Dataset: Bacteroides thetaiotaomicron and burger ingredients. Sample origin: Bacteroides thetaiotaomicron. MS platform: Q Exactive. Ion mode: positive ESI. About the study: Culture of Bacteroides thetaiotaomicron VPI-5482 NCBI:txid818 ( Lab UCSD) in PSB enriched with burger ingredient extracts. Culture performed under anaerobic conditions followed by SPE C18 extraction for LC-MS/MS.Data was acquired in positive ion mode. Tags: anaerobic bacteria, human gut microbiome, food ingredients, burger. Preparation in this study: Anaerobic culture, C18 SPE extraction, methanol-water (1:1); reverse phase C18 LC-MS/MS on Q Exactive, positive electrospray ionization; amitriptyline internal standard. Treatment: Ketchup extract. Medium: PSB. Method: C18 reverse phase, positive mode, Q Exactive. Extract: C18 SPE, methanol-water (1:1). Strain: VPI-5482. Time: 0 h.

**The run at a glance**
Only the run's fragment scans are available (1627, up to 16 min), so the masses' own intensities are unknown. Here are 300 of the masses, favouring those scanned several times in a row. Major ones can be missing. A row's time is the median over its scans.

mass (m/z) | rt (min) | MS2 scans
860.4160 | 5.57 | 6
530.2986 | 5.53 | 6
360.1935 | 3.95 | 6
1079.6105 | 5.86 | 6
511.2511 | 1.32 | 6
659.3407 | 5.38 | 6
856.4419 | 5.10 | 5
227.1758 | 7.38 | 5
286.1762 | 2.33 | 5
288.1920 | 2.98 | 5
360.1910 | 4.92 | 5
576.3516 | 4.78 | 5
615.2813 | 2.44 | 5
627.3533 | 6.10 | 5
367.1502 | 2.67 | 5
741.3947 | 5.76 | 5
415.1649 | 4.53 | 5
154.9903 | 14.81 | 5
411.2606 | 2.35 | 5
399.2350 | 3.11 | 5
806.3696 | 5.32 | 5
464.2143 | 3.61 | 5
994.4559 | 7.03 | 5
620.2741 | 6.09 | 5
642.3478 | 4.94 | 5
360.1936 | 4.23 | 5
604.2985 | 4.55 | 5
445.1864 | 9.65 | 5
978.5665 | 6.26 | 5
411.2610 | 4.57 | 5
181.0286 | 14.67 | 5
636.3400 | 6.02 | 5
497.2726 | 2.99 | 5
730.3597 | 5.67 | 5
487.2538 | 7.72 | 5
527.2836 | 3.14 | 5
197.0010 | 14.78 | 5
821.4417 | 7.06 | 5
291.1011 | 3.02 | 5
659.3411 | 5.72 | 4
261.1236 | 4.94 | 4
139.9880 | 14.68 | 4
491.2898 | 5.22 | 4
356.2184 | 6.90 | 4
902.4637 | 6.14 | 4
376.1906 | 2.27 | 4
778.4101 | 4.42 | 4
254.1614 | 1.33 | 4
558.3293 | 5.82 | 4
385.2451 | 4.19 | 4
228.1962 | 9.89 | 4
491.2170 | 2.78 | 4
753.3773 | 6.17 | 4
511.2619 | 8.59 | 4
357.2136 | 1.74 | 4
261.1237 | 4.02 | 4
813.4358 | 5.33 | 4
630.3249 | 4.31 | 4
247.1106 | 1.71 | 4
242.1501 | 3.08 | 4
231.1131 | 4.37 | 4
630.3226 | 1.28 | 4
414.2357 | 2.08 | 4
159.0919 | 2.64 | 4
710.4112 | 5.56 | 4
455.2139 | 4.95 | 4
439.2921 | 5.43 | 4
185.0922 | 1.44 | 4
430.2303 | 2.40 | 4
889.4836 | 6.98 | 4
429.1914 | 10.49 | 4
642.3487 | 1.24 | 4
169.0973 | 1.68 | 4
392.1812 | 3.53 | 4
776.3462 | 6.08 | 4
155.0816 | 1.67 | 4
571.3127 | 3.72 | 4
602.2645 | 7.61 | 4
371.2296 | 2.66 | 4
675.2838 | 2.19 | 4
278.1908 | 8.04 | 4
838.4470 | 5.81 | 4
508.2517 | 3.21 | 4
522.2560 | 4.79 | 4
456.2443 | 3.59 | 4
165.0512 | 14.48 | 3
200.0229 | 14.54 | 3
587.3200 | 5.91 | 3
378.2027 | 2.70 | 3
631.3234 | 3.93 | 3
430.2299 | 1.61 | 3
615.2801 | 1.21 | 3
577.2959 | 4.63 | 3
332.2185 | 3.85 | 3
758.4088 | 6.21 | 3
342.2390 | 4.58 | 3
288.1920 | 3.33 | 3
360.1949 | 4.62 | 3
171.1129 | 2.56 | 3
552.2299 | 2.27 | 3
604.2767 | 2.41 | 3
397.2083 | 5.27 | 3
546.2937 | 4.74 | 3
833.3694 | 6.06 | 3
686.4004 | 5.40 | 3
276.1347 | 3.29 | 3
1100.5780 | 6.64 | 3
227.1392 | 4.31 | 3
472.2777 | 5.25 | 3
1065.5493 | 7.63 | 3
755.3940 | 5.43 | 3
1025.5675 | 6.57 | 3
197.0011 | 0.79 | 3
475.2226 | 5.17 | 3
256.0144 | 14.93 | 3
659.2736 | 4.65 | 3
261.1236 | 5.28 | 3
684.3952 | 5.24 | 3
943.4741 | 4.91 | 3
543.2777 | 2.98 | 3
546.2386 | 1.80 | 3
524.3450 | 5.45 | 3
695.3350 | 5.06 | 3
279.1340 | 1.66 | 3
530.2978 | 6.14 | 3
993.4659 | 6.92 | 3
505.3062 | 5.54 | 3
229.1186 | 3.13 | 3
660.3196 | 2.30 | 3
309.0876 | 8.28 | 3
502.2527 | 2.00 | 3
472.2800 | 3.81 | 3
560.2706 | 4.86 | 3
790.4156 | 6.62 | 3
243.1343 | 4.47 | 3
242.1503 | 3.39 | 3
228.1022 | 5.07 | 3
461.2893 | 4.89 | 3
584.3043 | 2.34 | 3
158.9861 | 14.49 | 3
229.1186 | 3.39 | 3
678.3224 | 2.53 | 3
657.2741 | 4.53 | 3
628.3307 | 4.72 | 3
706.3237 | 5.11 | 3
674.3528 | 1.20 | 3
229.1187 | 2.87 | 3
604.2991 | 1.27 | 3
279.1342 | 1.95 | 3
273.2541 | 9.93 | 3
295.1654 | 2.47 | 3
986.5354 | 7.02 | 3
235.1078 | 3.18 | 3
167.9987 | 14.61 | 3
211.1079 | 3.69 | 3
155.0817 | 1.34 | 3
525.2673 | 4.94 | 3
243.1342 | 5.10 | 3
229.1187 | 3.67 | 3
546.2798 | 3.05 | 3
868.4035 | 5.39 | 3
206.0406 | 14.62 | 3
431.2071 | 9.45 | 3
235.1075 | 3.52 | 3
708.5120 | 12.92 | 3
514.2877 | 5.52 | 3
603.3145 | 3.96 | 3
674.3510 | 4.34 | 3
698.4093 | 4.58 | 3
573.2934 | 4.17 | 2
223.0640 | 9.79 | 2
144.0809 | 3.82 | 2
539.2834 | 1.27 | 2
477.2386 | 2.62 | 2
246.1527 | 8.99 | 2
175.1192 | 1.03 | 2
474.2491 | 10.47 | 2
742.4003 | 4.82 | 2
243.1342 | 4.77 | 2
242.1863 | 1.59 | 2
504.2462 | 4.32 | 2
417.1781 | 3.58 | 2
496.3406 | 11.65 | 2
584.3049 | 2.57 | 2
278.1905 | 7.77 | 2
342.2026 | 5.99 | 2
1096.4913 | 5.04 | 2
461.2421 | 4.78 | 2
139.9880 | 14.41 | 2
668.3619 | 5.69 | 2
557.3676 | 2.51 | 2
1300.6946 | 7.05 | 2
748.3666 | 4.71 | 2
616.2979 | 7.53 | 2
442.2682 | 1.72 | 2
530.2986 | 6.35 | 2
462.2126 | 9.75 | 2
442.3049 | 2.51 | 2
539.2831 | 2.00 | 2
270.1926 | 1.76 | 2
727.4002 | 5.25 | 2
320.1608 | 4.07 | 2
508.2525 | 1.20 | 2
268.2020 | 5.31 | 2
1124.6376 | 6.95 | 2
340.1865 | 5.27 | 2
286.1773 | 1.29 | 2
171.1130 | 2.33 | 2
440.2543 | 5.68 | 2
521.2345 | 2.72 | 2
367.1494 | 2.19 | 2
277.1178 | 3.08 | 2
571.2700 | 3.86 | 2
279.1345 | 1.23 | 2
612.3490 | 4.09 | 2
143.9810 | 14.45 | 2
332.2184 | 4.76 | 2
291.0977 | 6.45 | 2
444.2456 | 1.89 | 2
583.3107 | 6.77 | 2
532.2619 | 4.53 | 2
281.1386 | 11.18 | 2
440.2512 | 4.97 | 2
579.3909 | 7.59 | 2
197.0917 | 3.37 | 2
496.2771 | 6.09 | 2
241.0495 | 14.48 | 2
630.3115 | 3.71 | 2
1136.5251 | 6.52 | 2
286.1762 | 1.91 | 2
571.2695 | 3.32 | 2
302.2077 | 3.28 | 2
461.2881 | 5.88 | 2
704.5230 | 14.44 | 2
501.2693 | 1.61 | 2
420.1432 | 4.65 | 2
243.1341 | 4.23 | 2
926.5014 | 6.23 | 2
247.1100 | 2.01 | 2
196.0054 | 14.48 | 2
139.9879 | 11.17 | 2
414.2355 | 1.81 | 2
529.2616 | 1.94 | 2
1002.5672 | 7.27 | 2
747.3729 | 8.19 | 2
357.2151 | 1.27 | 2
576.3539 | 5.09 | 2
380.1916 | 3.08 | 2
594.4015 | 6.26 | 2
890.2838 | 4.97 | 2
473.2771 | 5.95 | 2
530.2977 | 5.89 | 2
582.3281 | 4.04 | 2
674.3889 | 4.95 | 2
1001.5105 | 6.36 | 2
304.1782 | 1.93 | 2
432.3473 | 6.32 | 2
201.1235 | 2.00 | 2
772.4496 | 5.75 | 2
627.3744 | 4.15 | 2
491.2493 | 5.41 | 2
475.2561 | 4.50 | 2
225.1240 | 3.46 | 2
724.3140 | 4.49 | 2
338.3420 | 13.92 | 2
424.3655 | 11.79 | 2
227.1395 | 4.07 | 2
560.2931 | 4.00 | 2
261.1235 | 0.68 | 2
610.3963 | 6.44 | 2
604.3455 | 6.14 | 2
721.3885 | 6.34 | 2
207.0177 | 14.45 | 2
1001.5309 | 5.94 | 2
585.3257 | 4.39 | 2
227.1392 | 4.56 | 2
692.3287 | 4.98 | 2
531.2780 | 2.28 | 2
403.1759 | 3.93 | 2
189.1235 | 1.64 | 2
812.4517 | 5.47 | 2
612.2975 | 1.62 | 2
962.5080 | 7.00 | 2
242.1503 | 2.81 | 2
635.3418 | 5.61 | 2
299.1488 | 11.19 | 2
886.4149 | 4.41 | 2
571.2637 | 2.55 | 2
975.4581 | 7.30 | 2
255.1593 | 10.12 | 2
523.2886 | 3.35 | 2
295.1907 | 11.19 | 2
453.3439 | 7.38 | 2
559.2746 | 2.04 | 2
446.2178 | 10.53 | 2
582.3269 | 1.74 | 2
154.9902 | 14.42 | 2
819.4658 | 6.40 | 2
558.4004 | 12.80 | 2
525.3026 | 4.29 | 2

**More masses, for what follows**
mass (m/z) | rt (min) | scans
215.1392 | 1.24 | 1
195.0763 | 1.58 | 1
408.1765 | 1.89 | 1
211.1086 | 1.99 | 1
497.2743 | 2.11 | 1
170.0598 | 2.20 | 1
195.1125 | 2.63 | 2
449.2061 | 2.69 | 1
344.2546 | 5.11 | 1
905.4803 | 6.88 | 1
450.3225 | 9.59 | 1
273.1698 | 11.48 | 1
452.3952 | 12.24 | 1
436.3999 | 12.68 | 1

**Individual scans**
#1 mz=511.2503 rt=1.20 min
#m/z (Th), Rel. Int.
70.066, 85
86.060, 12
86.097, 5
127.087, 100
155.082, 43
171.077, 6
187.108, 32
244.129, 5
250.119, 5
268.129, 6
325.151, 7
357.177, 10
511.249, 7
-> Tentatively CC(NC(=O)C1CCCN1C(=O)CNC(=O)C1CC(O)CN1C(=O)C1CCCN1C(=O)CN)C(=O)O or a related isomer (C22H34N6O8, [M+H]+). Likely class: Polypeptides.

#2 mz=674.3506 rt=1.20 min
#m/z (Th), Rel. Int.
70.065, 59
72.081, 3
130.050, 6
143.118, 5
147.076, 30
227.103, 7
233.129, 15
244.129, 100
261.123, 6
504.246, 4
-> Tentatively CC(N)C(=O)NC(C(=O)N1CCCC1C(=O)NC(Cc1ccc(O)cc1)C(=O)N1CCCC1C(=O)NC(CCC(N)=O)C(=O)O)C(C)C or a related isomer (C32H47N7O9, [M+H]+). Likely class: Carboxylic acids and derivatives.
Possible structures for C32H47N7O9 [M+H]+ (probability): CC(N)C(=O)NC(C(=O)N1CCCC1C(=O)NC(Cc1ccc(O)cc1)C(=O)N1CCCC1C(=O)NC(CCC(N)=O)C(=O)O)C(C)C: 0.34; not listed: 0.66

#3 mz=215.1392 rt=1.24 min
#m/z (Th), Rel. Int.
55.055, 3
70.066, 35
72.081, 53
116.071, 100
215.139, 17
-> C10H18N2O3, seen as [M+H]+. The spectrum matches Valylproline, CC(C)C(N)C(=O)N1CCCC1C(=O)O (MSI level 2). Belongs to Organic acids and derivatives / Carboxylic acids and derivatives.

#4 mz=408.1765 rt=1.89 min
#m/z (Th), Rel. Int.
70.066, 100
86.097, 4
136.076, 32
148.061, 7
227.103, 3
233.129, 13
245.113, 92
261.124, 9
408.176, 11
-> [M+H]+ of C19H25N3O7; probably Tyr-Pro-Glu, NC(Cc1ccc(O)cc1)C(=O)N1CCCC1C(=O)NC(CCC(=O)O)C(=O)O or a near isomer. Likely class: Polypeptides.

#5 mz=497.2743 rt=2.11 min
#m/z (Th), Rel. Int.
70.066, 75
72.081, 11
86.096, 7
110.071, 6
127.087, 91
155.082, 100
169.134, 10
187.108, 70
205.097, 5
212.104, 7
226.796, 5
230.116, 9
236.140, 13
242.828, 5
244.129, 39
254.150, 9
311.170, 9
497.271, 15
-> Tentatively CC(NC(=O)C1CCCN1C(=O)CNC(=O)C(NC(=O)C1CCCN1C(=O)CN)C(C)C)C(=O)O or a related isomer (C22H36N6O7, [M+H]+). Likely class: Polypeptides.

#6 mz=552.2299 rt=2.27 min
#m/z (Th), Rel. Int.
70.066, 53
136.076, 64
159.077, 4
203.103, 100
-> Tentatively CC(NC(=O)C(N)CC(=O)O)C(=O)NC(Cc1ccc(O)cc1)C(=O)N1CCCC1C(=O)NC(CO)C(=O)O or a related isomer (C24H33N5O10, [M+H]+).
Possible structures for C24H33N5O10 [M+H]+ (probability): CC(NC(=O)C(N)CC(=O)O)C(=O)NC(Cc1ccc(O)cc1)C(=O)N1CCCC1C(=O)NC(CO)C(=O)O: 0.24; NCC(=O)NC(CCC(=O)O)C(=O)NC(Cc1ccc(O)cc1)C(=O)N1CCCC1C(=O)NC(CO)C(=O)O (in silico): 0.03; not listed: 0.73

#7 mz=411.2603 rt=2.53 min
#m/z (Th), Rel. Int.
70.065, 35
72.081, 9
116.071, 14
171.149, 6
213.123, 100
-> [M+H]+ of C20H34N4O5; probably CC(C)C(N)C(=O)NC(C(=O)N1CCCC1C(=O)N1CCCC1C(=O)O)C(C)C or a near isomer. Likely class: Polypeptides.

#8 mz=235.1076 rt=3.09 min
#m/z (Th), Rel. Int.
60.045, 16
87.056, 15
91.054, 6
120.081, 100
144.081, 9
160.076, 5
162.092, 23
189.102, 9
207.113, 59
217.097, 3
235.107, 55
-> Tentatively CYCLO(-PHE-SER), O=C1NC(Cc2ccccc2)C(=O)NC1CO or a related isomer (C12H14N2O3, [M+H]+). Likely class: Carboxylic acids and derivatives.

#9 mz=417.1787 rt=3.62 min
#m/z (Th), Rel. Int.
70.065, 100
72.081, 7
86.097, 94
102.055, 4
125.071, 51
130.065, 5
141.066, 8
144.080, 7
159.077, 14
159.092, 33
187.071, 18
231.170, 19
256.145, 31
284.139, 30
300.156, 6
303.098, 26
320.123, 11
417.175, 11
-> [M+H]+ of C20H24N4O6; probably O=C(O)CC(NC(=O)C(Cc1c[nH]c2ccccc12)NC(=O)C1CCCN1)C(=O)O or a near isomer. Likely class: Peptidomimetics.

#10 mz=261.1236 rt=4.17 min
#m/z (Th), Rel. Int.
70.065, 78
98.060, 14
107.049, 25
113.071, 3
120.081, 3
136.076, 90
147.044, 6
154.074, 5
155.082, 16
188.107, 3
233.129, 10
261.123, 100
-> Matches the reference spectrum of cyclo(tyrosyl-prolyl). Formula C14H16N2O3, ion [M+H]+, structure O=C1C(Cc2ccc(O)cc2)N=C(O)C2CCCN12.

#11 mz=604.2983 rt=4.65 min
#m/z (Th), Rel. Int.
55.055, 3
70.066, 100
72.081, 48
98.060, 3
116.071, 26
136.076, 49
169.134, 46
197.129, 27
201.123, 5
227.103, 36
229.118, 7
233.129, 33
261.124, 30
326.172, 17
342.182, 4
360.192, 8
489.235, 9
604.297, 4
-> Tentatively beta-casochemotide-1, CC(C)C(NC(=O)C1CCCN1C(=O)C(N)Cc1ccc(O)cc1)C(=O)NC(CCC(=O)O)C(=O)N1CCCC1C(=O)O or a related isomer (C29H41N5O9, [M+H]+). Likely class: Polypeptides.
Possible structures for C29H41N5O9 [M+H]+ (probability): beta-casochemotide-1, CC(C)C(NC(=O)C1CCCN1C(=O)C(N)Cc1ccc(O)cc1)C(=O)NC(CCC(=O)O)C(=O)N1CCCC1C(=O)O: 0.50; not listed: 0.50

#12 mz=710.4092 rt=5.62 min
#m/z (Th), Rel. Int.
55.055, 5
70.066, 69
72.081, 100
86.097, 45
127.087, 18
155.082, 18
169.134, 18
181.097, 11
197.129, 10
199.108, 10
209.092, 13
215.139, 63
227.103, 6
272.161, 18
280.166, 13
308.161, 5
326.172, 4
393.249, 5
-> [M+H]+ of C33H55N7O10; probably CC(C)CC(NC(=O)C(NC(=O)C1CCCN1C(=O)C(N)CCC(=O)O)C(C)C)C(=O)NCC(=O)N1CCCC1C(=O)NC(C(=O)O)C(C)C or a near isomer.

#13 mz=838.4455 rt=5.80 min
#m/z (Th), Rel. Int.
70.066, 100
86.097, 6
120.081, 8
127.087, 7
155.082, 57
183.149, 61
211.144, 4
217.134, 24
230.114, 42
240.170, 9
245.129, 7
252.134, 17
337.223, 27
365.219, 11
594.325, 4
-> Tentatively CCC(C)C(NC(=O)C1CCCN1C(=O)CNC(=O)C1CCCN1C(=O)C(Cc1ccccc1)NC(=O)C1CCCN1)C(=O)N1CCCC1C(=O)NC(CC(N)=O)C(=O)O or a related isomer (C41H59N9O10, [M+H]+). Likely class: Peptidomimetics.
Possible structures for C41H59N9O10 [M+H]+ (probability): CCC(C)C(NC(=O)C1CCCN1C(=O)CNC(=O)C1CCCN1C(=O)C(Cc1ccccc1)NC(=O)C1CCCN1)C(=O)N1CCCC1C(=O)NC(CC(N)=O)C(=O)O: 0.42; CC(C)CC(NC(=O)C1CCCN1C(=O)CNC(=O)C1CCCN1C(=O)C(Cc1ccccc1)NC(=O)C1CCCN1)C(=O)N1CCCC1C(=O)NC(CC(N)=O)C(=O)O (in silico): 0.03; not listed: 0.55

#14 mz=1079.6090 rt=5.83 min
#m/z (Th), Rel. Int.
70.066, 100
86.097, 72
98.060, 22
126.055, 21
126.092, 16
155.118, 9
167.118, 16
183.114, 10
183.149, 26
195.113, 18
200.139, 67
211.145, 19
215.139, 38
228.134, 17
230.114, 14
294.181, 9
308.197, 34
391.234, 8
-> Tentatively CCC(C)C(NC(=O)C(N)CC(N)=O)C(=O)N1CCCC1C(=O)N1CCCC1C(=O)NC(CC(C)C)C(=O)NC(C(=O)NC(CCC(N)=O)C(=O)NC(C(=O)N1CCCC1C(=O)NC(C(=O)O)C(C)C)C(C)O)C(C)O or a related isomer (C49H82N12O15, [M+H]+).
Possible structures for C49H82N12O15 [M+H]+ (probability): CCC(C)C(NC(=O)C(N)CC(N)=O)C(=O)N1CCCC1C(=O)N1CCCC1C(=O)NC(CC(C)C)C(=O)NC(C(=O)NC(CCC(N)=O)C(=O)NC(C(=O)N1CCCC1C(=O)NC(C(=O)O)C(C)C)C(C)O)C(C)O: 0.25; not listed: 0.75

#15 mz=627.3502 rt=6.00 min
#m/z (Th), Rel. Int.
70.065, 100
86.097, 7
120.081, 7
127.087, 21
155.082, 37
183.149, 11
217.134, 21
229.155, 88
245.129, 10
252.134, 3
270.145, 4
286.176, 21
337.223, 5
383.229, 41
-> [M+H]+ of C32H46N6O7; probably Isoleucine, L-prolyl-phenylalanyl-prolylglycyl-prolyl-, CCC(C)C(NC(=O)C1CCCN1C(=O)CNC(=O)C1CCCN1C(=O)C(Cc1ccccc1)NC(=O)C1CCCN1)C(=O)O or a near isomer. Likely class: Polypeptides.

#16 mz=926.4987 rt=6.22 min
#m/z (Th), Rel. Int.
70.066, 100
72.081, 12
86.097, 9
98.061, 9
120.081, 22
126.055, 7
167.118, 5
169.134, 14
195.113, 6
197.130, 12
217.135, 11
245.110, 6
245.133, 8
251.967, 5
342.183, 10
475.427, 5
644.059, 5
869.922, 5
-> Tentatively CCC(C)C(NC(=O)C(Cc1ccccc1)NC(=O)C1CCCN1C(=O)C1CCCN1C(=O)C(N)C(C)C)C(=O)NC(CCC(N)=O)C(=O)N1CCCC1C(=O)NC(CCC(=O)O)C(=O)O or a related isomer (C45H67N9O12, [M+H]+).
Possible structures for C45H67N9O12 [M+H]+ (probability): CCC(C)C(NC(=O)C(Cc1ccccc1)NC(=O)C1CCCN1C(=O)C1CCCN1C(=O)C(N)C(C)C)C(=O)NC(CCC(N)=O)C(=O)N1CCCC1C(=O)NC(CCC(=O)O)C(=O)O: 0.15; CC(C)CC(NC(=O)C(Cc1ccccc1)NC(=O)C1CCCN1C(=O)C1CCCN1C(=O)C(N)C(C)C)C(=O)NC(CCC(N)=O)C(=O)N1CCCC1C(=O)NC(CCC(=O)O)C(=O)O (in silico): 0.04; not listed: 0.81

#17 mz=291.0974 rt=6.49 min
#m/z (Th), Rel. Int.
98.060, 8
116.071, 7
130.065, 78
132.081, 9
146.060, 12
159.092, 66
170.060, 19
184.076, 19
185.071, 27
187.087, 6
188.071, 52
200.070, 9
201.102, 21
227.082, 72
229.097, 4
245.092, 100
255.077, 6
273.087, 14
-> [M+H]+ of C14H14N2O5; best candidate, uncertain: Malonyltryptophan, O=C(O)CC(=O)NC(Cc1c[nH]c2ccccc12)C(=O)O. Likely class: Carboxylic acids and derivatives.
Possible structures for C14H14N2O5 [M+H]+ (probability): Malonyltryptophan, O=C(O)CC(=O)NC(Cc1c[nH]c2ccccc12)C(=O)O: 0.68; not listed: 0.32

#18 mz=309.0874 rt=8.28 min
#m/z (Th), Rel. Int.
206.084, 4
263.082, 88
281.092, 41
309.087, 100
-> [M+H]+ of C17H12N2O4, probably Flazin, O=C(O)c1cc2c([nH]c3ccccc32)c(-c2ccc(CO)o2)n1.
Possible structures for C17H12N2O4 [M+H]+ (probability): Flazin, O=C(O)c1cc2c([nH]c3ccccc32)c(-c2ccc(CO)o2)n1: 0.76; not listed: 0.24

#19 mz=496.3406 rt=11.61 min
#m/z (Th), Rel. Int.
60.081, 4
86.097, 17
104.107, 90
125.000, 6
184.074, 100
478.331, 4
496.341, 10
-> Level 3: LPC 16:0 | C24H50NO7P | [M+H]+. The spectrum gives chain length, not branching or attachment site.

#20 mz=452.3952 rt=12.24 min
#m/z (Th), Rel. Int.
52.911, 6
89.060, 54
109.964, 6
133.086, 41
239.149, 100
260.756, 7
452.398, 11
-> [M+NH4]+ of C24H50O6; probably CCCCCCCCCCCCCCOCCOCCOCCOCCOCCO or a near isomer. Likely class: Organooxygen compounds.

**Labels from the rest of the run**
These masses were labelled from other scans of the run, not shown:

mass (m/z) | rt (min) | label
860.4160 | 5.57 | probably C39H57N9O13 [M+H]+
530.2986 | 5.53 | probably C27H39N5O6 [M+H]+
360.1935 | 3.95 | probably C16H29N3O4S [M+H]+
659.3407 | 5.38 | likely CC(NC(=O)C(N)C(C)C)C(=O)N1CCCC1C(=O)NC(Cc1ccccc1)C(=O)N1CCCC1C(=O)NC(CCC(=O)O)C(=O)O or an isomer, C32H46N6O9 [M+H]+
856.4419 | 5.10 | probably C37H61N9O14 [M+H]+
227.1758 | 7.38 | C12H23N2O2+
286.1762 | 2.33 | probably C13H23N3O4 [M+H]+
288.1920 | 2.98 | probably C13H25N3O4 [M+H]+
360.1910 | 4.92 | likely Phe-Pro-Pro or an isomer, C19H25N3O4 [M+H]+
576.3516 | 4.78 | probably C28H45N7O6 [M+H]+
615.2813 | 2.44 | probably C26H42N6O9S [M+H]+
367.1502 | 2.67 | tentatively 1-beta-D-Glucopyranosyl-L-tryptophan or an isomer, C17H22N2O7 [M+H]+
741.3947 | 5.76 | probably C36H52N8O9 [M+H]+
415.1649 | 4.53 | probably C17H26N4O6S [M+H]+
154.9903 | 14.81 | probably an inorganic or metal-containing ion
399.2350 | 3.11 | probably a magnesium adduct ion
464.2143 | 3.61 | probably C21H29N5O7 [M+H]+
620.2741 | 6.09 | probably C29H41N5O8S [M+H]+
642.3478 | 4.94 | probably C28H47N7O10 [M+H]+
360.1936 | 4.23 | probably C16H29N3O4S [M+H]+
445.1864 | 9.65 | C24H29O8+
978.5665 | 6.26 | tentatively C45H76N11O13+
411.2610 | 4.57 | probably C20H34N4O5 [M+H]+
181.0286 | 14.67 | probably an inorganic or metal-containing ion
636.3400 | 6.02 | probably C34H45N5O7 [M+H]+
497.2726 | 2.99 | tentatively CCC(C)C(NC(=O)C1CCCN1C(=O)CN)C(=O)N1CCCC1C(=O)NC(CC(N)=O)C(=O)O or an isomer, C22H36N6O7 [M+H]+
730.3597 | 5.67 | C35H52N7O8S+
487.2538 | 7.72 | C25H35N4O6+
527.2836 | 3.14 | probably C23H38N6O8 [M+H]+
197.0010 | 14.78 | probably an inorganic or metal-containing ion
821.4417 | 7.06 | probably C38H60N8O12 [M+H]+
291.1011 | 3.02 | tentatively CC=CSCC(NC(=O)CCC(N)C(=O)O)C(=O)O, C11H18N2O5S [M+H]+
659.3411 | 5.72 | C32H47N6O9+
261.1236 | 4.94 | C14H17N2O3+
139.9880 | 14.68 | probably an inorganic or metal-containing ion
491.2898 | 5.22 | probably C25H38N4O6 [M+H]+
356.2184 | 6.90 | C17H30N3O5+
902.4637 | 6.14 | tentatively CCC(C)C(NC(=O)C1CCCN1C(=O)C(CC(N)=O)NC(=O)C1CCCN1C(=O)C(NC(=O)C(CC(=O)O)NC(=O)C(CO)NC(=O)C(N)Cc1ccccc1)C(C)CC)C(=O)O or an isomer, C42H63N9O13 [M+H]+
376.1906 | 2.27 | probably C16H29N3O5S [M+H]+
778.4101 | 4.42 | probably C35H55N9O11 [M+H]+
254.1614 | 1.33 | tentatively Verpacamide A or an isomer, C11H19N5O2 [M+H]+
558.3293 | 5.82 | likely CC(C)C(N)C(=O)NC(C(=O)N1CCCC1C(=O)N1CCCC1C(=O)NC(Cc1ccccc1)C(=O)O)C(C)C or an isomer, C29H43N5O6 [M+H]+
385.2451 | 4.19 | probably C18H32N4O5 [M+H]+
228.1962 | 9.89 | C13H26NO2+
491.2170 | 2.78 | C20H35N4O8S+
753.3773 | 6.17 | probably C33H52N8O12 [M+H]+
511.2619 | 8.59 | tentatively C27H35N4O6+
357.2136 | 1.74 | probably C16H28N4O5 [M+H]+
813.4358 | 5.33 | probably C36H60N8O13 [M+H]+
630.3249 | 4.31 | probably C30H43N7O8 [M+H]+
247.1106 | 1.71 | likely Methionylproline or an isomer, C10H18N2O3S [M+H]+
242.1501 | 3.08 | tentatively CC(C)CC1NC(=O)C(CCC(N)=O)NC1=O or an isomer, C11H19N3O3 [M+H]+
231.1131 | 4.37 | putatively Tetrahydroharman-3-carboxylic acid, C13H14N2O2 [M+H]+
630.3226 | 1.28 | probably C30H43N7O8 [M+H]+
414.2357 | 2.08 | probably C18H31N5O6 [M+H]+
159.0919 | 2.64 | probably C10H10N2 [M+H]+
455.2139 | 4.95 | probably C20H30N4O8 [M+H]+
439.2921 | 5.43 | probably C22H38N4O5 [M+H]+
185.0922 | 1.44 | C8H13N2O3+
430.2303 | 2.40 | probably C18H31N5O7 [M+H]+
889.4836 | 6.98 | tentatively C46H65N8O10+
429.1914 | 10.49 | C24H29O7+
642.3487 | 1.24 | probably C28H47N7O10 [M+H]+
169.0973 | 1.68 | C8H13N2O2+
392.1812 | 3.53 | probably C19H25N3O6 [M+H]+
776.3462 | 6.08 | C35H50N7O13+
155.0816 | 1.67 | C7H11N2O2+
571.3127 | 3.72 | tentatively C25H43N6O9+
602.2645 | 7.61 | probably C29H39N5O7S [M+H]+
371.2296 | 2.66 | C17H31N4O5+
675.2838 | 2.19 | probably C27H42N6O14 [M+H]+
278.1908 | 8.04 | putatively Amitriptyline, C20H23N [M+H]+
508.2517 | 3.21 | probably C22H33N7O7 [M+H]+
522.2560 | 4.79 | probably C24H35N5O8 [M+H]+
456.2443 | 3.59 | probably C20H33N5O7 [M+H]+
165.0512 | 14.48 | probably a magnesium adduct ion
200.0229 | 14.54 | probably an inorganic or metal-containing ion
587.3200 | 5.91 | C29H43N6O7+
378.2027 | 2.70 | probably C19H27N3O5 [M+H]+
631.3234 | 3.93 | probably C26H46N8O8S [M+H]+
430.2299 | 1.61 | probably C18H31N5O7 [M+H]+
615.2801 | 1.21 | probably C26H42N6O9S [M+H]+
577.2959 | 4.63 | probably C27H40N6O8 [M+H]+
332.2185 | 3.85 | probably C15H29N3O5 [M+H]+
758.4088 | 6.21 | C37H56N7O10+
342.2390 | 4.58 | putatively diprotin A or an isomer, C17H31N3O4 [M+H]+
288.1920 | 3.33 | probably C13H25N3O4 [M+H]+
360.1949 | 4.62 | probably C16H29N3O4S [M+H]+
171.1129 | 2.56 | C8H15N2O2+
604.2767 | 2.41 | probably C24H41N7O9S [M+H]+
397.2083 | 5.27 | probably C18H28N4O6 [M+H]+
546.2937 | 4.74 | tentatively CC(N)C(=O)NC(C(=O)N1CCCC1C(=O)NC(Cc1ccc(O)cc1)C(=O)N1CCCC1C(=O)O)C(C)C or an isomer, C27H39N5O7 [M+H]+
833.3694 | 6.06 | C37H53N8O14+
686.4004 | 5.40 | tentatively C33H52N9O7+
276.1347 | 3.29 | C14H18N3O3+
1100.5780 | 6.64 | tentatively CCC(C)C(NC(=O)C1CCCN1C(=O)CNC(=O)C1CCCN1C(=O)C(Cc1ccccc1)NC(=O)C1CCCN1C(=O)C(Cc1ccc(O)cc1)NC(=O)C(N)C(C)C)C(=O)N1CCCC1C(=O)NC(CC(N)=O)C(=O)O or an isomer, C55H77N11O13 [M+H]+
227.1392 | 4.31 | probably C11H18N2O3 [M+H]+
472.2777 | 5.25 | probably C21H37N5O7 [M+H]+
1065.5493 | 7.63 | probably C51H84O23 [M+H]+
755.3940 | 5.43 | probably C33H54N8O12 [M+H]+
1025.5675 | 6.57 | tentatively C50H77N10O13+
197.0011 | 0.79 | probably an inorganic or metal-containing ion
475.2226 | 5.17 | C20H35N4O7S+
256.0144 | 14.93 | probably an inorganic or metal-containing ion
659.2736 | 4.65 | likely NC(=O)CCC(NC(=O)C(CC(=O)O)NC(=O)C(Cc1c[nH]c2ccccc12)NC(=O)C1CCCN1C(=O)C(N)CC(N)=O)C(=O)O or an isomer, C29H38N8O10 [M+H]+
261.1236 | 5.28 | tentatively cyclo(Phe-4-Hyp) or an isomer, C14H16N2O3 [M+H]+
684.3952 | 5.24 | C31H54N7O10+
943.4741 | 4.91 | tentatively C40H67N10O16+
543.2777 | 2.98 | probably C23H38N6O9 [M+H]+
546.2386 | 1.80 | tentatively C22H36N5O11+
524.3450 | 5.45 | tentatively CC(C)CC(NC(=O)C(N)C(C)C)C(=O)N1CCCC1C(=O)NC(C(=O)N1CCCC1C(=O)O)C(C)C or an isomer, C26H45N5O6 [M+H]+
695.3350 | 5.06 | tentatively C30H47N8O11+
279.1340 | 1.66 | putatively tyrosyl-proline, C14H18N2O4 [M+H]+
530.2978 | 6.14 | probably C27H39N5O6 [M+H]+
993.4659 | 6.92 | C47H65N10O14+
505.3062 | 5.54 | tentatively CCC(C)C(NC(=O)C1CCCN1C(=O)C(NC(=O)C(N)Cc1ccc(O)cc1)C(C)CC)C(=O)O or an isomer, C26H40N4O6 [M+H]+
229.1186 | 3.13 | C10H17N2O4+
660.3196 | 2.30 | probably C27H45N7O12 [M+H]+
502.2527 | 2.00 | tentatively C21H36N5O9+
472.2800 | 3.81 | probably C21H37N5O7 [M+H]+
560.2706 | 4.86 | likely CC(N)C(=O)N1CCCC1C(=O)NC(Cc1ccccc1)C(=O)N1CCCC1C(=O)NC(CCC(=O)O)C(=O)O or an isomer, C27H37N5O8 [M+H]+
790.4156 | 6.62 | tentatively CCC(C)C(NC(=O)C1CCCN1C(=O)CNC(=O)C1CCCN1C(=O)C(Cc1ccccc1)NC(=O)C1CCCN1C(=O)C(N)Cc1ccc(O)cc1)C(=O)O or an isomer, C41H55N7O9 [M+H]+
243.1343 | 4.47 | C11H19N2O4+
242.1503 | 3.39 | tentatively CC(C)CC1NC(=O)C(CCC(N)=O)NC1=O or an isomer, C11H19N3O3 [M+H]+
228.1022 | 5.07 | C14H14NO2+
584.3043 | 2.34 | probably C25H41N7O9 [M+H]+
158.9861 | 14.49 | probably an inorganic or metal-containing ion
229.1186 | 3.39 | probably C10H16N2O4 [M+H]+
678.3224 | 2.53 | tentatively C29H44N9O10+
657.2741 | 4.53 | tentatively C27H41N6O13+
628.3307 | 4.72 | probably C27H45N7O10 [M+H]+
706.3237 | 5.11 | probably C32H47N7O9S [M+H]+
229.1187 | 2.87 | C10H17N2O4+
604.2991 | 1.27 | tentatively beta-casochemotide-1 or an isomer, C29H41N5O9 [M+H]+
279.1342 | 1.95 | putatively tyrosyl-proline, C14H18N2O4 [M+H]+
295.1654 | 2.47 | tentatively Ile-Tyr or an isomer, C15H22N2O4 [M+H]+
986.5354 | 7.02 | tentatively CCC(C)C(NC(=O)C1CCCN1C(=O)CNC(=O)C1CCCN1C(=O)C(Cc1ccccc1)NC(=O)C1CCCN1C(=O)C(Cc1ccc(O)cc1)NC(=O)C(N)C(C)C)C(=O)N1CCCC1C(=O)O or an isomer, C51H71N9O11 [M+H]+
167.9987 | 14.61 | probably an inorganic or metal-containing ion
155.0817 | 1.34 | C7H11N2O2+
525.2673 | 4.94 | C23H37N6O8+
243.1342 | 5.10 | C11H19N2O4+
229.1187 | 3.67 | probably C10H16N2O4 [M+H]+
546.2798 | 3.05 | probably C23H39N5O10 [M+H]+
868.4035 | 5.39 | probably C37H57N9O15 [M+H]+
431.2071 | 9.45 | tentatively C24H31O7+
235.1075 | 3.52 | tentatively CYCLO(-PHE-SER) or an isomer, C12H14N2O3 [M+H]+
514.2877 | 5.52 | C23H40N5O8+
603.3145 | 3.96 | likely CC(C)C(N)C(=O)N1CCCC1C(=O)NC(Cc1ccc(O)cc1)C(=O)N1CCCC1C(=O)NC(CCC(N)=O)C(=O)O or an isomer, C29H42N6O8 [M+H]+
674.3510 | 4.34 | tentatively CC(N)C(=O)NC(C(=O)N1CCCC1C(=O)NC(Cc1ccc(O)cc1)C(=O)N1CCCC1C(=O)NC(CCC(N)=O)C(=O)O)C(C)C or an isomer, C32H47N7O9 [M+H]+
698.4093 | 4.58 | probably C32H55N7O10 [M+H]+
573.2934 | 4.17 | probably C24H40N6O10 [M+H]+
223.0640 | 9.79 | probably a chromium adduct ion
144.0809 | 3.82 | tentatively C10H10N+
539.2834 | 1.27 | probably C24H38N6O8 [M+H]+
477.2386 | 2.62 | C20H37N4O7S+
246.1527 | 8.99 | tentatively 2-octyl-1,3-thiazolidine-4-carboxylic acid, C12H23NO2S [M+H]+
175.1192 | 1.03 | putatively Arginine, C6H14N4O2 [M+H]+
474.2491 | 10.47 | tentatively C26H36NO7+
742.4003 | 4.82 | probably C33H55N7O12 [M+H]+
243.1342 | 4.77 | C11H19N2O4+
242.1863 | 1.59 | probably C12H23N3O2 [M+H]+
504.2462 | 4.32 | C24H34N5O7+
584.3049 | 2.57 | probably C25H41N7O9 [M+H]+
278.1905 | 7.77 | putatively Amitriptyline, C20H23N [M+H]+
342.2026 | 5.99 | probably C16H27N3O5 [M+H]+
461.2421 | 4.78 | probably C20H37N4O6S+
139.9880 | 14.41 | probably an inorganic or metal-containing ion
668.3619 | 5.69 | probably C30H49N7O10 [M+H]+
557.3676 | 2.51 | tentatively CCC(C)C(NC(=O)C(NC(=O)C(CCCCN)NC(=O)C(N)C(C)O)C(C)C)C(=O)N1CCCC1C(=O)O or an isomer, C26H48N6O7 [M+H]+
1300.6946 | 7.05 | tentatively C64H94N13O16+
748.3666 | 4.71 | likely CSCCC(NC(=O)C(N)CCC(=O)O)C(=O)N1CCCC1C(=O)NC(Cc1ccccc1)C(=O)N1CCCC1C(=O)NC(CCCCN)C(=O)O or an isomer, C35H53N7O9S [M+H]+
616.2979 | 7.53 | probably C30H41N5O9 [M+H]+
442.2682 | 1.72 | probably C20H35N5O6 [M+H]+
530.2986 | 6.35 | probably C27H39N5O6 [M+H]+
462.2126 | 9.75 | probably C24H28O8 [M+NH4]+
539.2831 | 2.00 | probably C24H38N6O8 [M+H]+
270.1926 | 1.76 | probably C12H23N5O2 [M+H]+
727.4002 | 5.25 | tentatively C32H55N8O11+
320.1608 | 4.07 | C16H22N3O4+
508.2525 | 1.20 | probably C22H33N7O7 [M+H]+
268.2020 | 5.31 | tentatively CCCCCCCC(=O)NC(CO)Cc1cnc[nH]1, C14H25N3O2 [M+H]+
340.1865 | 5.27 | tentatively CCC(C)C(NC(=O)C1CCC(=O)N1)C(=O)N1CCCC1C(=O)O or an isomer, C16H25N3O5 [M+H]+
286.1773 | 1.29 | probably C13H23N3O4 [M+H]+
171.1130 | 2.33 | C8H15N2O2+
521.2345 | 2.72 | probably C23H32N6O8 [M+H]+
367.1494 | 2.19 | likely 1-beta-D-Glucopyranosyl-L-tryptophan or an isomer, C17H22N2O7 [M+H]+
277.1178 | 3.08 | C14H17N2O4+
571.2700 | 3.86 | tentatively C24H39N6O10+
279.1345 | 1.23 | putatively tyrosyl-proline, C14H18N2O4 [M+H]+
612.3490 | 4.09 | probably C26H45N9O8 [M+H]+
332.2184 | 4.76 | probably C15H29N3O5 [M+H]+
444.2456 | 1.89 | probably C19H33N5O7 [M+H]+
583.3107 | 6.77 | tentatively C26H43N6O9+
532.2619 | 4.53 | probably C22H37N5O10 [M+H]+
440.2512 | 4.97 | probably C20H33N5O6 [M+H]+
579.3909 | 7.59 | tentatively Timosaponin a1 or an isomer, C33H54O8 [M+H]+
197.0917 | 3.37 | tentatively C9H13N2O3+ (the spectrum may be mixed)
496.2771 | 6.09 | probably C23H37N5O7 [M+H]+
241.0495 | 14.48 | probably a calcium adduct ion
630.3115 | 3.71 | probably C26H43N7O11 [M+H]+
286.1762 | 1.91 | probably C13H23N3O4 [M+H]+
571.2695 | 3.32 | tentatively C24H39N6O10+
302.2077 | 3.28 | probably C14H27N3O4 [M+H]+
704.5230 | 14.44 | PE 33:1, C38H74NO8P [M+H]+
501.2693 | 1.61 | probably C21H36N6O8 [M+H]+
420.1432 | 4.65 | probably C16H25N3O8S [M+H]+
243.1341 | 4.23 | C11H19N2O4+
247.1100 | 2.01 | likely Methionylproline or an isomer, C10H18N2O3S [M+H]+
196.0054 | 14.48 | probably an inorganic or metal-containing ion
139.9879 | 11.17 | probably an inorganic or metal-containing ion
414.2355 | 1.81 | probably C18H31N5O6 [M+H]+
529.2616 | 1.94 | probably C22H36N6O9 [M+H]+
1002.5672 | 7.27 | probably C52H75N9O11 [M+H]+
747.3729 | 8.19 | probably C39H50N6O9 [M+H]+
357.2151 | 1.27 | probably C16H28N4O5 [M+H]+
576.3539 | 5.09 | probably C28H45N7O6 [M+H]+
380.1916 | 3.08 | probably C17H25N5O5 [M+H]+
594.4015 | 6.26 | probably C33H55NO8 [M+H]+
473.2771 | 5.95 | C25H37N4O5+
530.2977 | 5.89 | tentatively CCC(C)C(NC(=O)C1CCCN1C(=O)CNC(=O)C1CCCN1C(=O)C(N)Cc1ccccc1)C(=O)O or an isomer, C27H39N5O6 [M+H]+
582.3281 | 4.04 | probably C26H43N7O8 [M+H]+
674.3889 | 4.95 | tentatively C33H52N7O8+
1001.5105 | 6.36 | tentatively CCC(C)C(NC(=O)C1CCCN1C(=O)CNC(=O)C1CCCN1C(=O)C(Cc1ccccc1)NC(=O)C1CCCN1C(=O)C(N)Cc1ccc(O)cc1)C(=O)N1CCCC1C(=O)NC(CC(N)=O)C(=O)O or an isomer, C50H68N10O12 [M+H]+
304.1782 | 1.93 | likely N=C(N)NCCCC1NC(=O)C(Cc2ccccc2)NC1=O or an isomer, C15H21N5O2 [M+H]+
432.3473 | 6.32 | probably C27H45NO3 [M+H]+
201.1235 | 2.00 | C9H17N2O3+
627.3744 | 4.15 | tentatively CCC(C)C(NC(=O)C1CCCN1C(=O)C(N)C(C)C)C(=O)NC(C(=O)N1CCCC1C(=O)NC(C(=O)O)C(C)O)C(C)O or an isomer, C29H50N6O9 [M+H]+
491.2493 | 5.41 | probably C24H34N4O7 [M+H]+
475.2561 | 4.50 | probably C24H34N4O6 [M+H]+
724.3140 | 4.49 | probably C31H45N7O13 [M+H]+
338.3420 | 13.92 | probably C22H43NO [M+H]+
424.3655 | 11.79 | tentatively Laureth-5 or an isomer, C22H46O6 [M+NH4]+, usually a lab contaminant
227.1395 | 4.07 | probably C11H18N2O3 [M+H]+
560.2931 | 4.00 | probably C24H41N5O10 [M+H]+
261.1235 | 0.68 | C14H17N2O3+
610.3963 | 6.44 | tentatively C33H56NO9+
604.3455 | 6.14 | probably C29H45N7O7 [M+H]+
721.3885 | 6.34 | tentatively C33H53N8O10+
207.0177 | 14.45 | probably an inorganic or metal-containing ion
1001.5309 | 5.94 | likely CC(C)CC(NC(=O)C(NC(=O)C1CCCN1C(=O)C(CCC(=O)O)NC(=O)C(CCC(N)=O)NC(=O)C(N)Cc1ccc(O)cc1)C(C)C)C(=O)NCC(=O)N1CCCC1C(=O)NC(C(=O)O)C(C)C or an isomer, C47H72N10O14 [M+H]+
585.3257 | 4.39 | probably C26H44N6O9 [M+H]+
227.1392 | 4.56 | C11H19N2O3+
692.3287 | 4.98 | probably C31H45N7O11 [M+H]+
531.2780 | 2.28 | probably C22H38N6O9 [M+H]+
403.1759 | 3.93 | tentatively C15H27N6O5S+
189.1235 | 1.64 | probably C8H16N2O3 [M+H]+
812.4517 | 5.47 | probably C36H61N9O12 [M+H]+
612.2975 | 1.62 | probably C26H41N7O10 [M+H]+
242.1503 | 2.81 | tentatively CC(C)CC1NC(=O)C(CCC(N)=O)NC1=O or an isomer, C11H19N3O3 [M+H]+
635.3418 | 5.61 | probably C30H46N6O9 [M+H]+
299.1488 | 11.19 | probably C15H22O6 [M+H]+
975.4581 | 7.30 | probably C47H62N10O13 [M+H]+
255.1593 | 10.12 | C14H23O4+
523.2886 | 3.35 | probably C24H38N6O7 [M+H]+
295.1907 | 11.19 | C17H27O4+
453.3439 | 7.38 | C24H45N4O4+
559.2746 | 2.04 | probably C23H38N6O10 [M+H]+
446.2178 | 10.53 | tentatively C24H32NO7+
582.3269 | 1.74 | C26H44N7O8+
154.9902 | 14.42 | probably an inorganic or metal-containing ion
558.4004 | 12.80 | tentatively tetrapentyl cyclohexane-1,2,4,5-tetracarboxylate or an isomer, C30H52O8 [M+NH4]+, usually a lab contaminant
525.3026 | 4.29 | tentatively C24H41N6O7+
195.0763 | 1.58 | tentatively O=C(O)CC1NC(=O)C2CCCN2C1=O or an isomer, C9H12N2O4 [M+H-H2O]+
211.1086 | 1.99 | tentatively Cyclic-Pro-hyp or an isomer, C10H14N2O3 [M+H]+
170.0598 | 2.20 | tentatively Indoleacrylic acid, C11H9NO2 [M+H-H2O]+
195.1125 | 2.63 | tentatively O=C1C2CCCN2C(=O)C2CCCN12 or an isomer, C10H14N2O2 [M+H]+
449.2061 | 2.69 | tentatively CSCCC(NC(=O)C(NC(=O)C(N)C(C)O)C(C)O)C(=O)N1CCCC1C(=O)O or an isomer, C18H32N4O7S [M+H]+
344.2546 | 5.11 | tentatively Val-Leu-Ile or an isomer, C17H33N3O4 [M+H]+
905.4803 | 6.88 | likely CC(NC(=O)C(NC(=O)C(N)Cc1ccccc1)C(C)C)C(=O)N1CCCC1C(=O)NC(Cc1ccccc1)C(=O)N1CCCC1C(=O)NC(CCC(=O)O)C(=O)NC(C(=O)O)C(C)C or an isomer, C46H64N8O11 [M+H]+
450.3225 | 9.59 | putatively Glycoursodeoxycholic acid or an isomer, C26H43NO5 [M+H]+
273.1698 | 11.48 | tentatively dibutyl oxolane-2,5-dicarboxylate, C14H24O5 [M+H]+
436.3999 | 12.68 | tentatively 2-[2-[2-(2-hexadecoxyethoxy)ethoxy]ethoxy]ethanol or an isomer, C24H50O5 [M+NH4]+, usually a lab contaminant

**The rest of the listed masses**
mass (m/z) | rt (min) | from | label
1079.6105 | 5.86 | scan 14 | tentatively CCC(C)C(NC(=O)C(N)CC(N)=O)C(=O)N1CCCC1C(=O)N1CCCC1C(=O)NC(CC(C)C)C(=O)NC(C(=O)NC(CCC(N)=O)C(=O)NC(C(=O)N1CCCC1C(=O)NC(C(=O)O)C(C)C)C(C)O)C(C)O or an isomer, C49H82N12O15 [M+H]+
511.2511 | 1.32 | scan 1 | tentatively CC(NC(=O)C1CCCN1C(=O)CNC(=O)C1CC(O)CN1C(=O)C1CCCN1C(=O)CN)C(=O)O or an isomer, C22H34N6O8 [M+H]+
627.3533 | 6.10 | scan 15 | likely Isoleucine, L-prolyl-phenylalanyl-prolylglycyl-prolyl- or an isomer, C32H46N6O7 [M+H]+
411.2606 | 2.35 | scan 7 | likely CC(C)C(N)C(=O)NC(C(=O)N1CCCC1C(=O)N1CCCC1C(=O)O)C(C)C or an isomer, C20H34N4O5 [M+H]+
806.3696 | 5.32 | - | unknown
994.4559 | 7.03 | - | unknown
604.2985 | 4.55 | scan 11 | tentatively beta-casochemotide-1 or an isomer, C29H41N5O9 [M+H]+
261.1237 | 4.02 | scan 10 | putatively cyclo(tyrosyl-prolyl), C14H16N2O3 [M+H]+
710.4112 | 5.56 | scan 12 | likely CC(C)CC(NC(=O)C(NC(=O)C1CCCN1C(=O)C(N)CCC(=O)O)C(C)C)C(=O)NCC(=O)N1CCCC1C(=O)NC(C(=O)O)C(C)C or an isomer, C33H55N7O10 [M+H]+
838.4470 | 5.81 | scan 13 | tentatively CCC(C)C(NC(=O)C1CCCN1C(=O)CNC(=O)C1CCCN1C(=O)C(Cc1ccccc1)NC(=O)C1CCCN1)C(=O)N1CCCC1C(=O)NC(CC(N)=O)C(=O)O or an isomer, C41H59N9O10 [M+H]+
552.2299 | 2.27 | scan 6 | tentatively CC(NC(=O)C(N)CC(=O)O)C(=O)NC(Cc1ccc(O)cc1)C(=O)N1CCCC1C(=O)NC(CO)C(=O)O or an isomer, C24H33N5O10 [M+H]+
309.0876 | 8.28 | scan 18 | likely Flazin, C17H12N2O4 [M+H]+
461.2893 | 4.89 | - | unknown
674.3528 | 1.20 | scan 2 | tentatively CC(N)C(=O)NC(C(=O)N1CCCC1C(=O)NC(Cc1ccc(O)cc1)C(=O)N1CCCC1C(=O)NC(CCC(N)=O)C(=O)O)C(C)C or an isomer, C32H47N7O9 [M+H]+
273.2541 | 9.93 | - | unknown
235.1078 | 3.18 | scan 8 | tentatively CYCLO(-PHE-SER) or an isomer, C12H14N2O3 [M+H]+
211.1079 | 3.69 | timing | probably [M+H-H2O]+ of the molecule that gives 229.1187 (C10H16N2O4)
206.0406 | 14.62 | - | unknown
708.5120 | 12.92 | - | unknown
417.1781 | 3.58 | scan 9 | likely O=C(O)CC(NC(=O)C(Cc1c[nH]c2ccccc12)NC(=O)C1CCCN1)C(=O)O or an isomer, C20H24N4O6 [M+H]+
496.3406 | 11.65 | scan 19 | LPC 16:0, C24H50NO7P [M+H]+
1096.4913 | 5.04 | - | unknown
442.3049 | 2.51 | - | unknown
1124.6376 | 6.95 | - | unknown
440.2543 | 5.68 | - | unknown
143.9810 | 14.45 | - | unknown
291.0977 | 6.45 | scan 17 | tentatively Malonyltryptophan, C14H14N2O5 [M+H]+
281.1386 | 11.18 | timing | probably [M+H-H2O]+ of the molecule that gives 299.1488 (C15H22O6)
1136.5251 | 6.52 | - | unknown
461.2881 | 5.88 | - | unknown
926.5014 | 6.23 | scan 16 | tentatively CCC(C)C(NC(=O)C(Cc1ccccc1)NC(=O)C1CCCN1C(=O)C1CCCN1C(=O)C(N)C(C)C)C(=O)NC(CCC(N)=O)C(=O)N1CCCC1C(=O)NC(CCC(=O)O)C(=O)O or an isomer, C45H67N9O12 [M+H]+
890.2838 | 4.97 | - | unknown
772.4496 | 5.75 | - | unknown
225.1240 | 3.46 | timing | probably [M+H-NH3]+ of the molecule that gives 242.1503 (tentatively CC(C)CC1NC(=O)C(CCC(N)=O)NC1=O or an isomer)
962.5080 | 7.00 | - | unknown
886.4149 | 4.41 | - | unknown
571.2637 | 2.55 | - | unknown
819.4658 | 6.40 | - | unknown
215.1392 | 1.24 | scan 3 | putatively Valylproline, C10H18N2O3 [M+H]+
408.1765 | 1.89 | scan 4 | likely Tyr-Pro-Glu or an isomer, C19H25N3O7 [M+H]+
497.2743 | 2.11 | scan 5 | tentatively CC(NC(=O)C1CCCN1C(=O)CNC(=O)C(NC(=O)C1CCCN1C(=O)CN)C(C)C)C(=O)O or an isomer, C22H36N6O7 [M+H]+
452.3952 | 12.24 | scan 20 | likely CCCCCCCCCCCCCCOCCOCCOCCOCCOCCO or an isomer, C24H50O6 [M+NH4]+, usually a lab contaminant

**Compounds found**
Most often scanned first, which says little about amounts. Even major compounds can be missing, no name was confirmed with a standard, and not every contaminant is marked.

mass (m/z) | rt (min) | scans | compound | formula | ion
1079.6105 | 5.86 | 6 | tentatively CCC(C)C(NC(=O)C(N)CC(N)=O)C(=O)N1CCCC1C(=O)N1CCCC1C(=O)NC(CC(C)C)C(=O)NC(C(=O)NC(CCC(N)=O)C(=O)NC(C(=O)N1CCCC1C(=O)NC(C(=O)O)C(C)C)C(C)O)C(C)O or an isomer | C49H82N12O15 | [M+H]+
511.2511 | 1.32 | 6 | tentatively CC(NC(=O)C1CCCN1C(=O)CNC(=O)C1CC(O)CN1C(=O)C1CCCN1C(=O)CN)C(=O)O or an isomer | C22H34N6O8 | [M+H]+
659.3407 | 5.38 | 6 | likely CC(NC(=O)C(N)C(C)C)C(=O)N1CCCC1C(=O)NC(Cc1ccccc1)C(=O)N1CCCC1C(=O)NC(CCC(=O)O)C(=O)O or an isomer | C32H46N6O9 | [M+H]+
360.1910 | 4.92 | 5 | likely Phe-Pro-Pro or an isomer | C19H25N3O4 | [M+H]+
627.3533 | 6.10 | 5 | likely Isoleucine, L-prolyl-phenylalanyl-prolylglycyl-prolyl- or an isomer | C32H46N6O7 | [M+H]+
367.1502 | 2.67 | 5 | tentatively 1-beta-D-Glucopyranosyl-L-tryptophan or an isomer | C17H22N2O7 | [M+H]+
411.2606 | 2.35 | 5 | likely CC(C)C(N)C(=O)NC(C(=O)N1CCCC1C(=O)N1CCCC1C(=O)O)C(C)C or an isomer | C20H34N4O5 | [M+H]+
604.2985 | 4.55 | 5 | tentatively beta-casochemotide-1 or an isomer | C29H41N5O9 | [M+H]+
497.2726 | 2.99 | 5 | tentatively CCC(C)C(NC(=O)C1CCCN1C(=O)CN)C(=O)N1CCCC1C(=O)NC(CC(N)=O)C(=O)O or an isomer | C22H36N6O7 | [M+H]+
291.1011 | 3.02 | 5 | tentatively CC=CSCC(NC(=O)CCC(N)C(=O)O)C(=O)O | C11H18N2O5S | [M+H]+
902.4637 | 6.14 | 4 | tentatively CCC(C)C(NC(=O)C1CCCN1C(=O)C(CC(N)=O)NC(=O)C1CCCN1C(=O)C(NC(=O)C(CC(=O)O)NC(=O)C(CO)NC(=O)C(N)Cc1ccccc1)C(C)CC)C(=O)O or an isomer | C42H63N9O13 | [M+H]+
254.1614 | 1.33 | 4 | tentatively Verpacamide A or an isomer | C11H19N5O2 | [M+H]+
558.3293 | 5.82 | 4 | likely CC(C)C(N)C(=O)NC(C(=O)N1CCCC1C(=O)N1CCCC1C(=O)NC(Cc1ccccc1)C(=O)O)C(C)C or an isomer | C29H43N5O6 | [M+H]+
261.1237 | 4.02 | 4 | putatively cyclo(tyrosyl-prolyl) | C14H16N2O3 | [M+H]+
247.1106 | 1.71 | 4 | likely Methionylproline or an isomer | C10H18N2O3S | [M+H]+
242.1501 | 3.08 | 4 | tentatively CC(C)CC1NC(=O)C(CCC(N)=O)NC1=O or an isomer | C11H19N3O3 | [M+H]+
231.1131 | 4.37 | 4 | putatively Tetrahydroharman-3-carboxylic acid | C13H14N2O2 | [M+H]+
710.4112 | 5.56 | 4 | likely CC(C)CC(NC(=O)C(NC(=O)C1CCCN1C(=O)C(N)CCC(=O)O)C(C)C)C(=O)NCC(=O)N1CCCC1C(=O)NC(C(=O)O)C(C)C or an isomer | C33H55N7O10 | [M+H]+
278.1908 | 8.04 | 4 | putatively Amitriptyline | C20H23N | [M+H]+
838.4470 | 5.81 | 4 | tentatively CCC(C)C(NC(=O)C1CCCN1C(=O)CNC(=O)C1CCCN1C(=O)C(Cc1ccccc1)NC(=O)C1CCCN1)C(=O)N1CCCC1C(=O)NC(CC(N)=O)C(=O)O or an isomer | C41H59N9O10 | [M+H]+
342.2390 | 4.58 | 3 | putatively diprotin A or an isomer | C17H31N3O4 | [M+H]+
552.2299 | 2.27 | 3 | tentatively CC(NC(=O)C(N)CC(=O)O)C(=O)NC(Cc1ccc(O)cc1)C(=O)N1CCCC1C(=O)NC(CO)C(=O)O or an isomer | C24H33N5O10 | [M+H]+
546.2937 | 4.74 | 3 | tentatively CC(N)C(=O)NC(C(=O)N1CCCC1C(=O)NC(Cc1ccc(O)cc1)C(=O)N1CCCC1C(=O)O)C(C)C or an isomer | C27H39N5O7 | [M+H]+
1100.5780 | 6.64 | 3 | tentatively CCC(C)C(NC(=O)C1CCCN1C(=O)CNC(=O)C1CCCN1C(=O)C(Cc1ccccc1)NC(=O)C1CCCN1C(=O)C(Cc1ccc(O)cc1)NC(=O)C(N)C(C)C)C(=O)N1CCCC1C(=O)NC(CC(N)=O)C(=O)O or an isomer | C55H77N11O13 | [M+H]+
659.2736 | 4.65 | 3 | likely NC(=O)CCC(NC(=O)C(CC(=O)O)NC(=O)C(Cc1c[nH]c2ccccc12)NC(=O)C1CCCN1C(=O)C(N)CC(N)=O)C(=O)O or an isomer | C29H38N8O10 | [M+H]+
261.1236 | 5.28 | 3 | tentatively cyclo(Phe-4-Hyp) or an isomer | C14H16N2O3 | [M+H]+
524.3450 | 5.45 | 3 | tentatively CC(C)CC(NC(=O)C(N)C(C)C)C(=O)N1CCCC1C(=O)NC(C(=O)N1CCCC1C(=O)O)C(C)C or an isomer | C26H45N5O6 | [M+H]+
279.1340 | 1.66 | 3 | putatively tyrosyl-proline | C14H18N2O4 | [M+H]+
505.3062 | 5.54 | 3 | tentatively CCC(C)C(NC(=O)C1CCCN1C(=O)C(NC(=O)C(N)Cc1ccc(O)cc1)C(C)CC)C(=O)O or an isomer | C26H40N4O6 | [M+H]+
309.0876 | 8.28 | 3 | likely Flazin | C17H12N2O4 | [M+H]+
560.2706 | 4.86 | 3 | likely CC(N)C(=O)N1CCCC1C(=O)NC(Cc1ccccc1)C(=O)N1CCCC1C(=O)NC(CCC(=O)O)C(=O)O or an isomer | C27H37N5O8 | [M+H]+
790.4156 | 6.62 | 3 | tentatively CCC(C)C(NC(=O)C1CCCN1C(=O)CNC(=O)C1CCCN1C(=O)C(Cc1ccccc1)NC(=O)C1CCCN1C(=O)C(N)Cc1ccc(O)cc1)C(=O)O or an isomer | C41H55N7O9 | [M+H]+
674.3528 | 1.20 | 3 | tentatively CC(N)C(=O)NC(C(=O)N1CCCC1C(=O)NC(Cc1ccc(O)cc1)C(=O)N1CCCC1C(=O)NC(CCC(N)=O)C(=O)O)C(C)C or an isomer | C32H47N7O9 | [M+H]+
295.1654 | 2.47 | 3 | tentatively Ile-Tyr or an isomer | C15H22N2O4 | [M+H]+
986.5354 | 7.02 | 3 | tentatively CCC(C)C(NC(=O)C1CCCN1C(=O)CNC(=O)C1CCCN1C(=O)C(Cc1ccccc1)NC(=O)C1CCCN1C(=O)C(Cc1ccc(O)cc1)NC(=O)C(N)C(C)C)C(=O)N1CCCC1C(=O)O or an isomer | C51H71N9O11 | [M+H]+
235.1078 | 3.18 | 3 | tentatively CYCLO(-PHE-SER) or an isomer | C12H14N2O3 | [M+H]+
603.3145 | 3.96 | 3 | likely CC(C)C(N)C(=O)N1CCCC1C(=O)NC(Cc1ccc(O)cc1)C(=O)N1CCCC1C(=O)NC(CCC(N)=O)C(=O)O or an isomer | C29H42N6O8 | [M+H]+
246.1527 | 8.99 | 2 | tentatively 2-octyl-1,3-thiazolidine-4-carboxylic acid | C12H23NO2S | [M+H]+
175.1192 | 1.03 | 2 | putatively Arginine | C6H14N4O2 | [M+H]+
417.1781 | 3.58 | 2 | likely O=C(O)CC(NC(=O)C(Cc1c[nH]c2ccccc12)NC(=O)C1CCCN1)C(=O)O or an isomer | C20H24N4O6 | [M+H]+
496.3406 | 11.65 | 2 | LPC 16:0 | C24H50NO7P | [M+H]+
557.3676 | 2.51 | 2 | tentatively CCC(C)C(NC(=O)C(NC(=O)C(CCCCN)NC(=O)C(N)C(C)O)C(C)C)C(=O)N1CCCC1C(=O)O or an isomer | C26H48N6O7 | [M+H]+
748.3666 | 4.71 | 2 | likely CSCCC(NC(=O)C(N)CCC(=O)O)C(=O)N1CCCC1C(=O)NC(Cc1ccccc1)C(=O)N1CCCC1C(=O)NC(CCCCN)C(=O)O or an isomer | C35H53N7O9S | [M+H]+
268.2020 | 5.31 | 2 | tentatively CCCCCCCC(=O)NC(CO)Cc1cnc[nH]1 | C14H25N3O2 | [M+H]+
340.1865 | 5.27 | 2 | tentatively CCC(C)C(NC(=O)C1CCC(=O)N1)C(=O)N1CCCC1C(=O)O or an isomer | C16H25N3O5 | [M+H]+
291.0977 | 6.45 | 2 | tentatively Malonyltryptophan | C14H14N2O5 | [M+H]+
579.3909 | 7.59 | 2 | tentatively Timosaponin a1 or an isomer | C33H54O8 | [M+H]+
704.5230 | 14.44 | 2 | PE 33:1 | C38H74NO8P | [M+H]+
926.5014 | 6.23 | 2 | tentatively CCC(C)C(NC(=O)C(Cc1ccccc1)NC(=O)C1CCCN1C(=O)C1CCCN1C(=O)C(N)C(C)C)C(=O)NC(CCC(N)=O)C(=O)N1CCCC1C(=O)NC(CCC(=O)O)C(=O)O or an isomer | C45H67N9O12 | [M+H]+
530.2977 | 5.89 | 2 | tentatively CCC(C)C(NC(=O)C1CCCN1C(=O)CNC(=O)C1CCCN1C(=O)C(N)Cc1ccccc1)C(=O)O or an isomer | C27H39N5O6 | [M+H]+
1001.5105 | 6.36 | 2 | tentatively CCC(C)C(NC(=O)C1CCCN1C(=O)CNC(=O)C1CCCN1C(=O)C(Cc1ccccc1)NC(=O)C1CCCN1C(=O)C(N)Cc1ccc(O)cc1)C(=O)N1CCCC1C(=O)NC(CC(N)=O)C(=O)O or an isomer | C50H68N10O12 | [M+H]+
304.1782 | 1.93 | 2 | likely N=C(N)NCCCC1NC(=O)C(Cc2ccccc2)NC1=O or an isomer | C15H21N5O2 | [M+H]+
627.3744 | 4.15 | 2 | tentatively CCC(C)C(NC(=O)C1CCCN1C(=O)C(N)C(C)C)C(=O)NC(C(=O)N1CCCC1C(=O)NC(C(=O)O)C(C)O)C(C)O or an isomer | C29H50N6O9 | [M+H]+
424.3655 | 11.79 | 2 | tentatively Laureth-5 or an isomer, usually a lab contaminant | C22H46O6 | [M+NH4]+
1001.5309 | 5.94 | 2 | likely CC(C)CC(NC(=O)C(NC(=O)C1CCCN1C(=O)C(CCC(=O)O)NC(=O)C(CCC(N)=O)NC(=O)C(N)Cc1ccc(O)cc1)C(C)C)C(=O)NCC(=O)N1CCCC1C(=O)NC(C(=O)O)C(C)C or an isomer | C47H72N10O14 | [M+H]+
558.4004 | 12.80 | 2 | tentatively tetrapentyl cyclohexane-1,2,4,5-tetracarboxylate or an isomer, usually a lab contaminant | C30H52O8 | [M+NH4]+
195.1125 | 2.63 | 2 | tentatively O=C1C2CCCN2C(=O)C2CCCN12 or an isomer | C10H14N2O2 | [M+H]+
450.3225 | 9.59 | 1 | putatively Glycoursodeoxycholic acid or an isomer | C26H43NO5 | [M+H]+
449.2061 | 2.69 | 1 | tentatively CSCCC(NC(=O)C(NC(=O)C(N)C(C)O)C(C)O)C(=O)N1CCCC1C(=O)O or an isomer | C18H32N4O7S | [M+H]+
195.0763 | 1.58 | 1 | tentatively O=C(O)CC1NC(=O)C2CCCN2C1=O or an isomer | C9H12N2O4 | [M+H-H2O]+
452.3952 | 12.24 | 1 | likely CCCCCCCCCCCCCCOCCOCCOCCOCCOCCO or an isomer, usually a lab contaminant | C24H50O6 | [M+NH4]+
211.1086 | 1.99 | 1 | tentatively Cyclic-Pro-hyp or an isomer | C10H14N2O3 | [M+H]+
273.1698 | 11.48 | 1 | tentatively dibutyl oxolane-2,5-dicarboxylate | C14H24O5 | [M+H]+
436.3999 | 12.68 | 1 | tentatively 2-[2-[2-(2-hexadecoxyethoxy)ethoxy]ethoxy]ethanol or an isomer, usually a lab contaminant | C24H50O5 | [M+NH4]+
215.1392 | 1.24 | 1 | putatively Valylproline | C10H18N2O3 | [M+H]+
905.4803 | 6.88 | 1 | likely CC(NC(=O)C(NC(=O)C(N)Cc1ccccc1)C(C)C)C(=O)N1CCCC1C(=O)NC(Cc1ccccc1)C(=O)N1CCCC1C(=O)NC(CCC(=O)O)C(=O)NC(C(=O)O)C(C)C or an isomer | C46H64N8O11 | [M+H]+
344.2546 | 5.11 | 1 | tentatively Val-Leu-Ile or an isomer | C17H33N3O4 | [M+H]+
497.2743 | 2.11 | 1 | tentatively CC(NC(=O)C1CCCN1C(=O)CNC(=O)C(NC(=O)C1CCCN1C(=O)CN)C(C)C)C(=O)O or an isomer | C22H36N6O7 | [M+H]+
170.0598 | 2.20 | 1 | tentatively Indoleacrylic acid | C11H9NO2 | [M+H-H2O]+
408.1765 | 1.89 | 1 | likely Tyr-Pro-Glu or an isomer | C19H25N3O7 | [M+H]+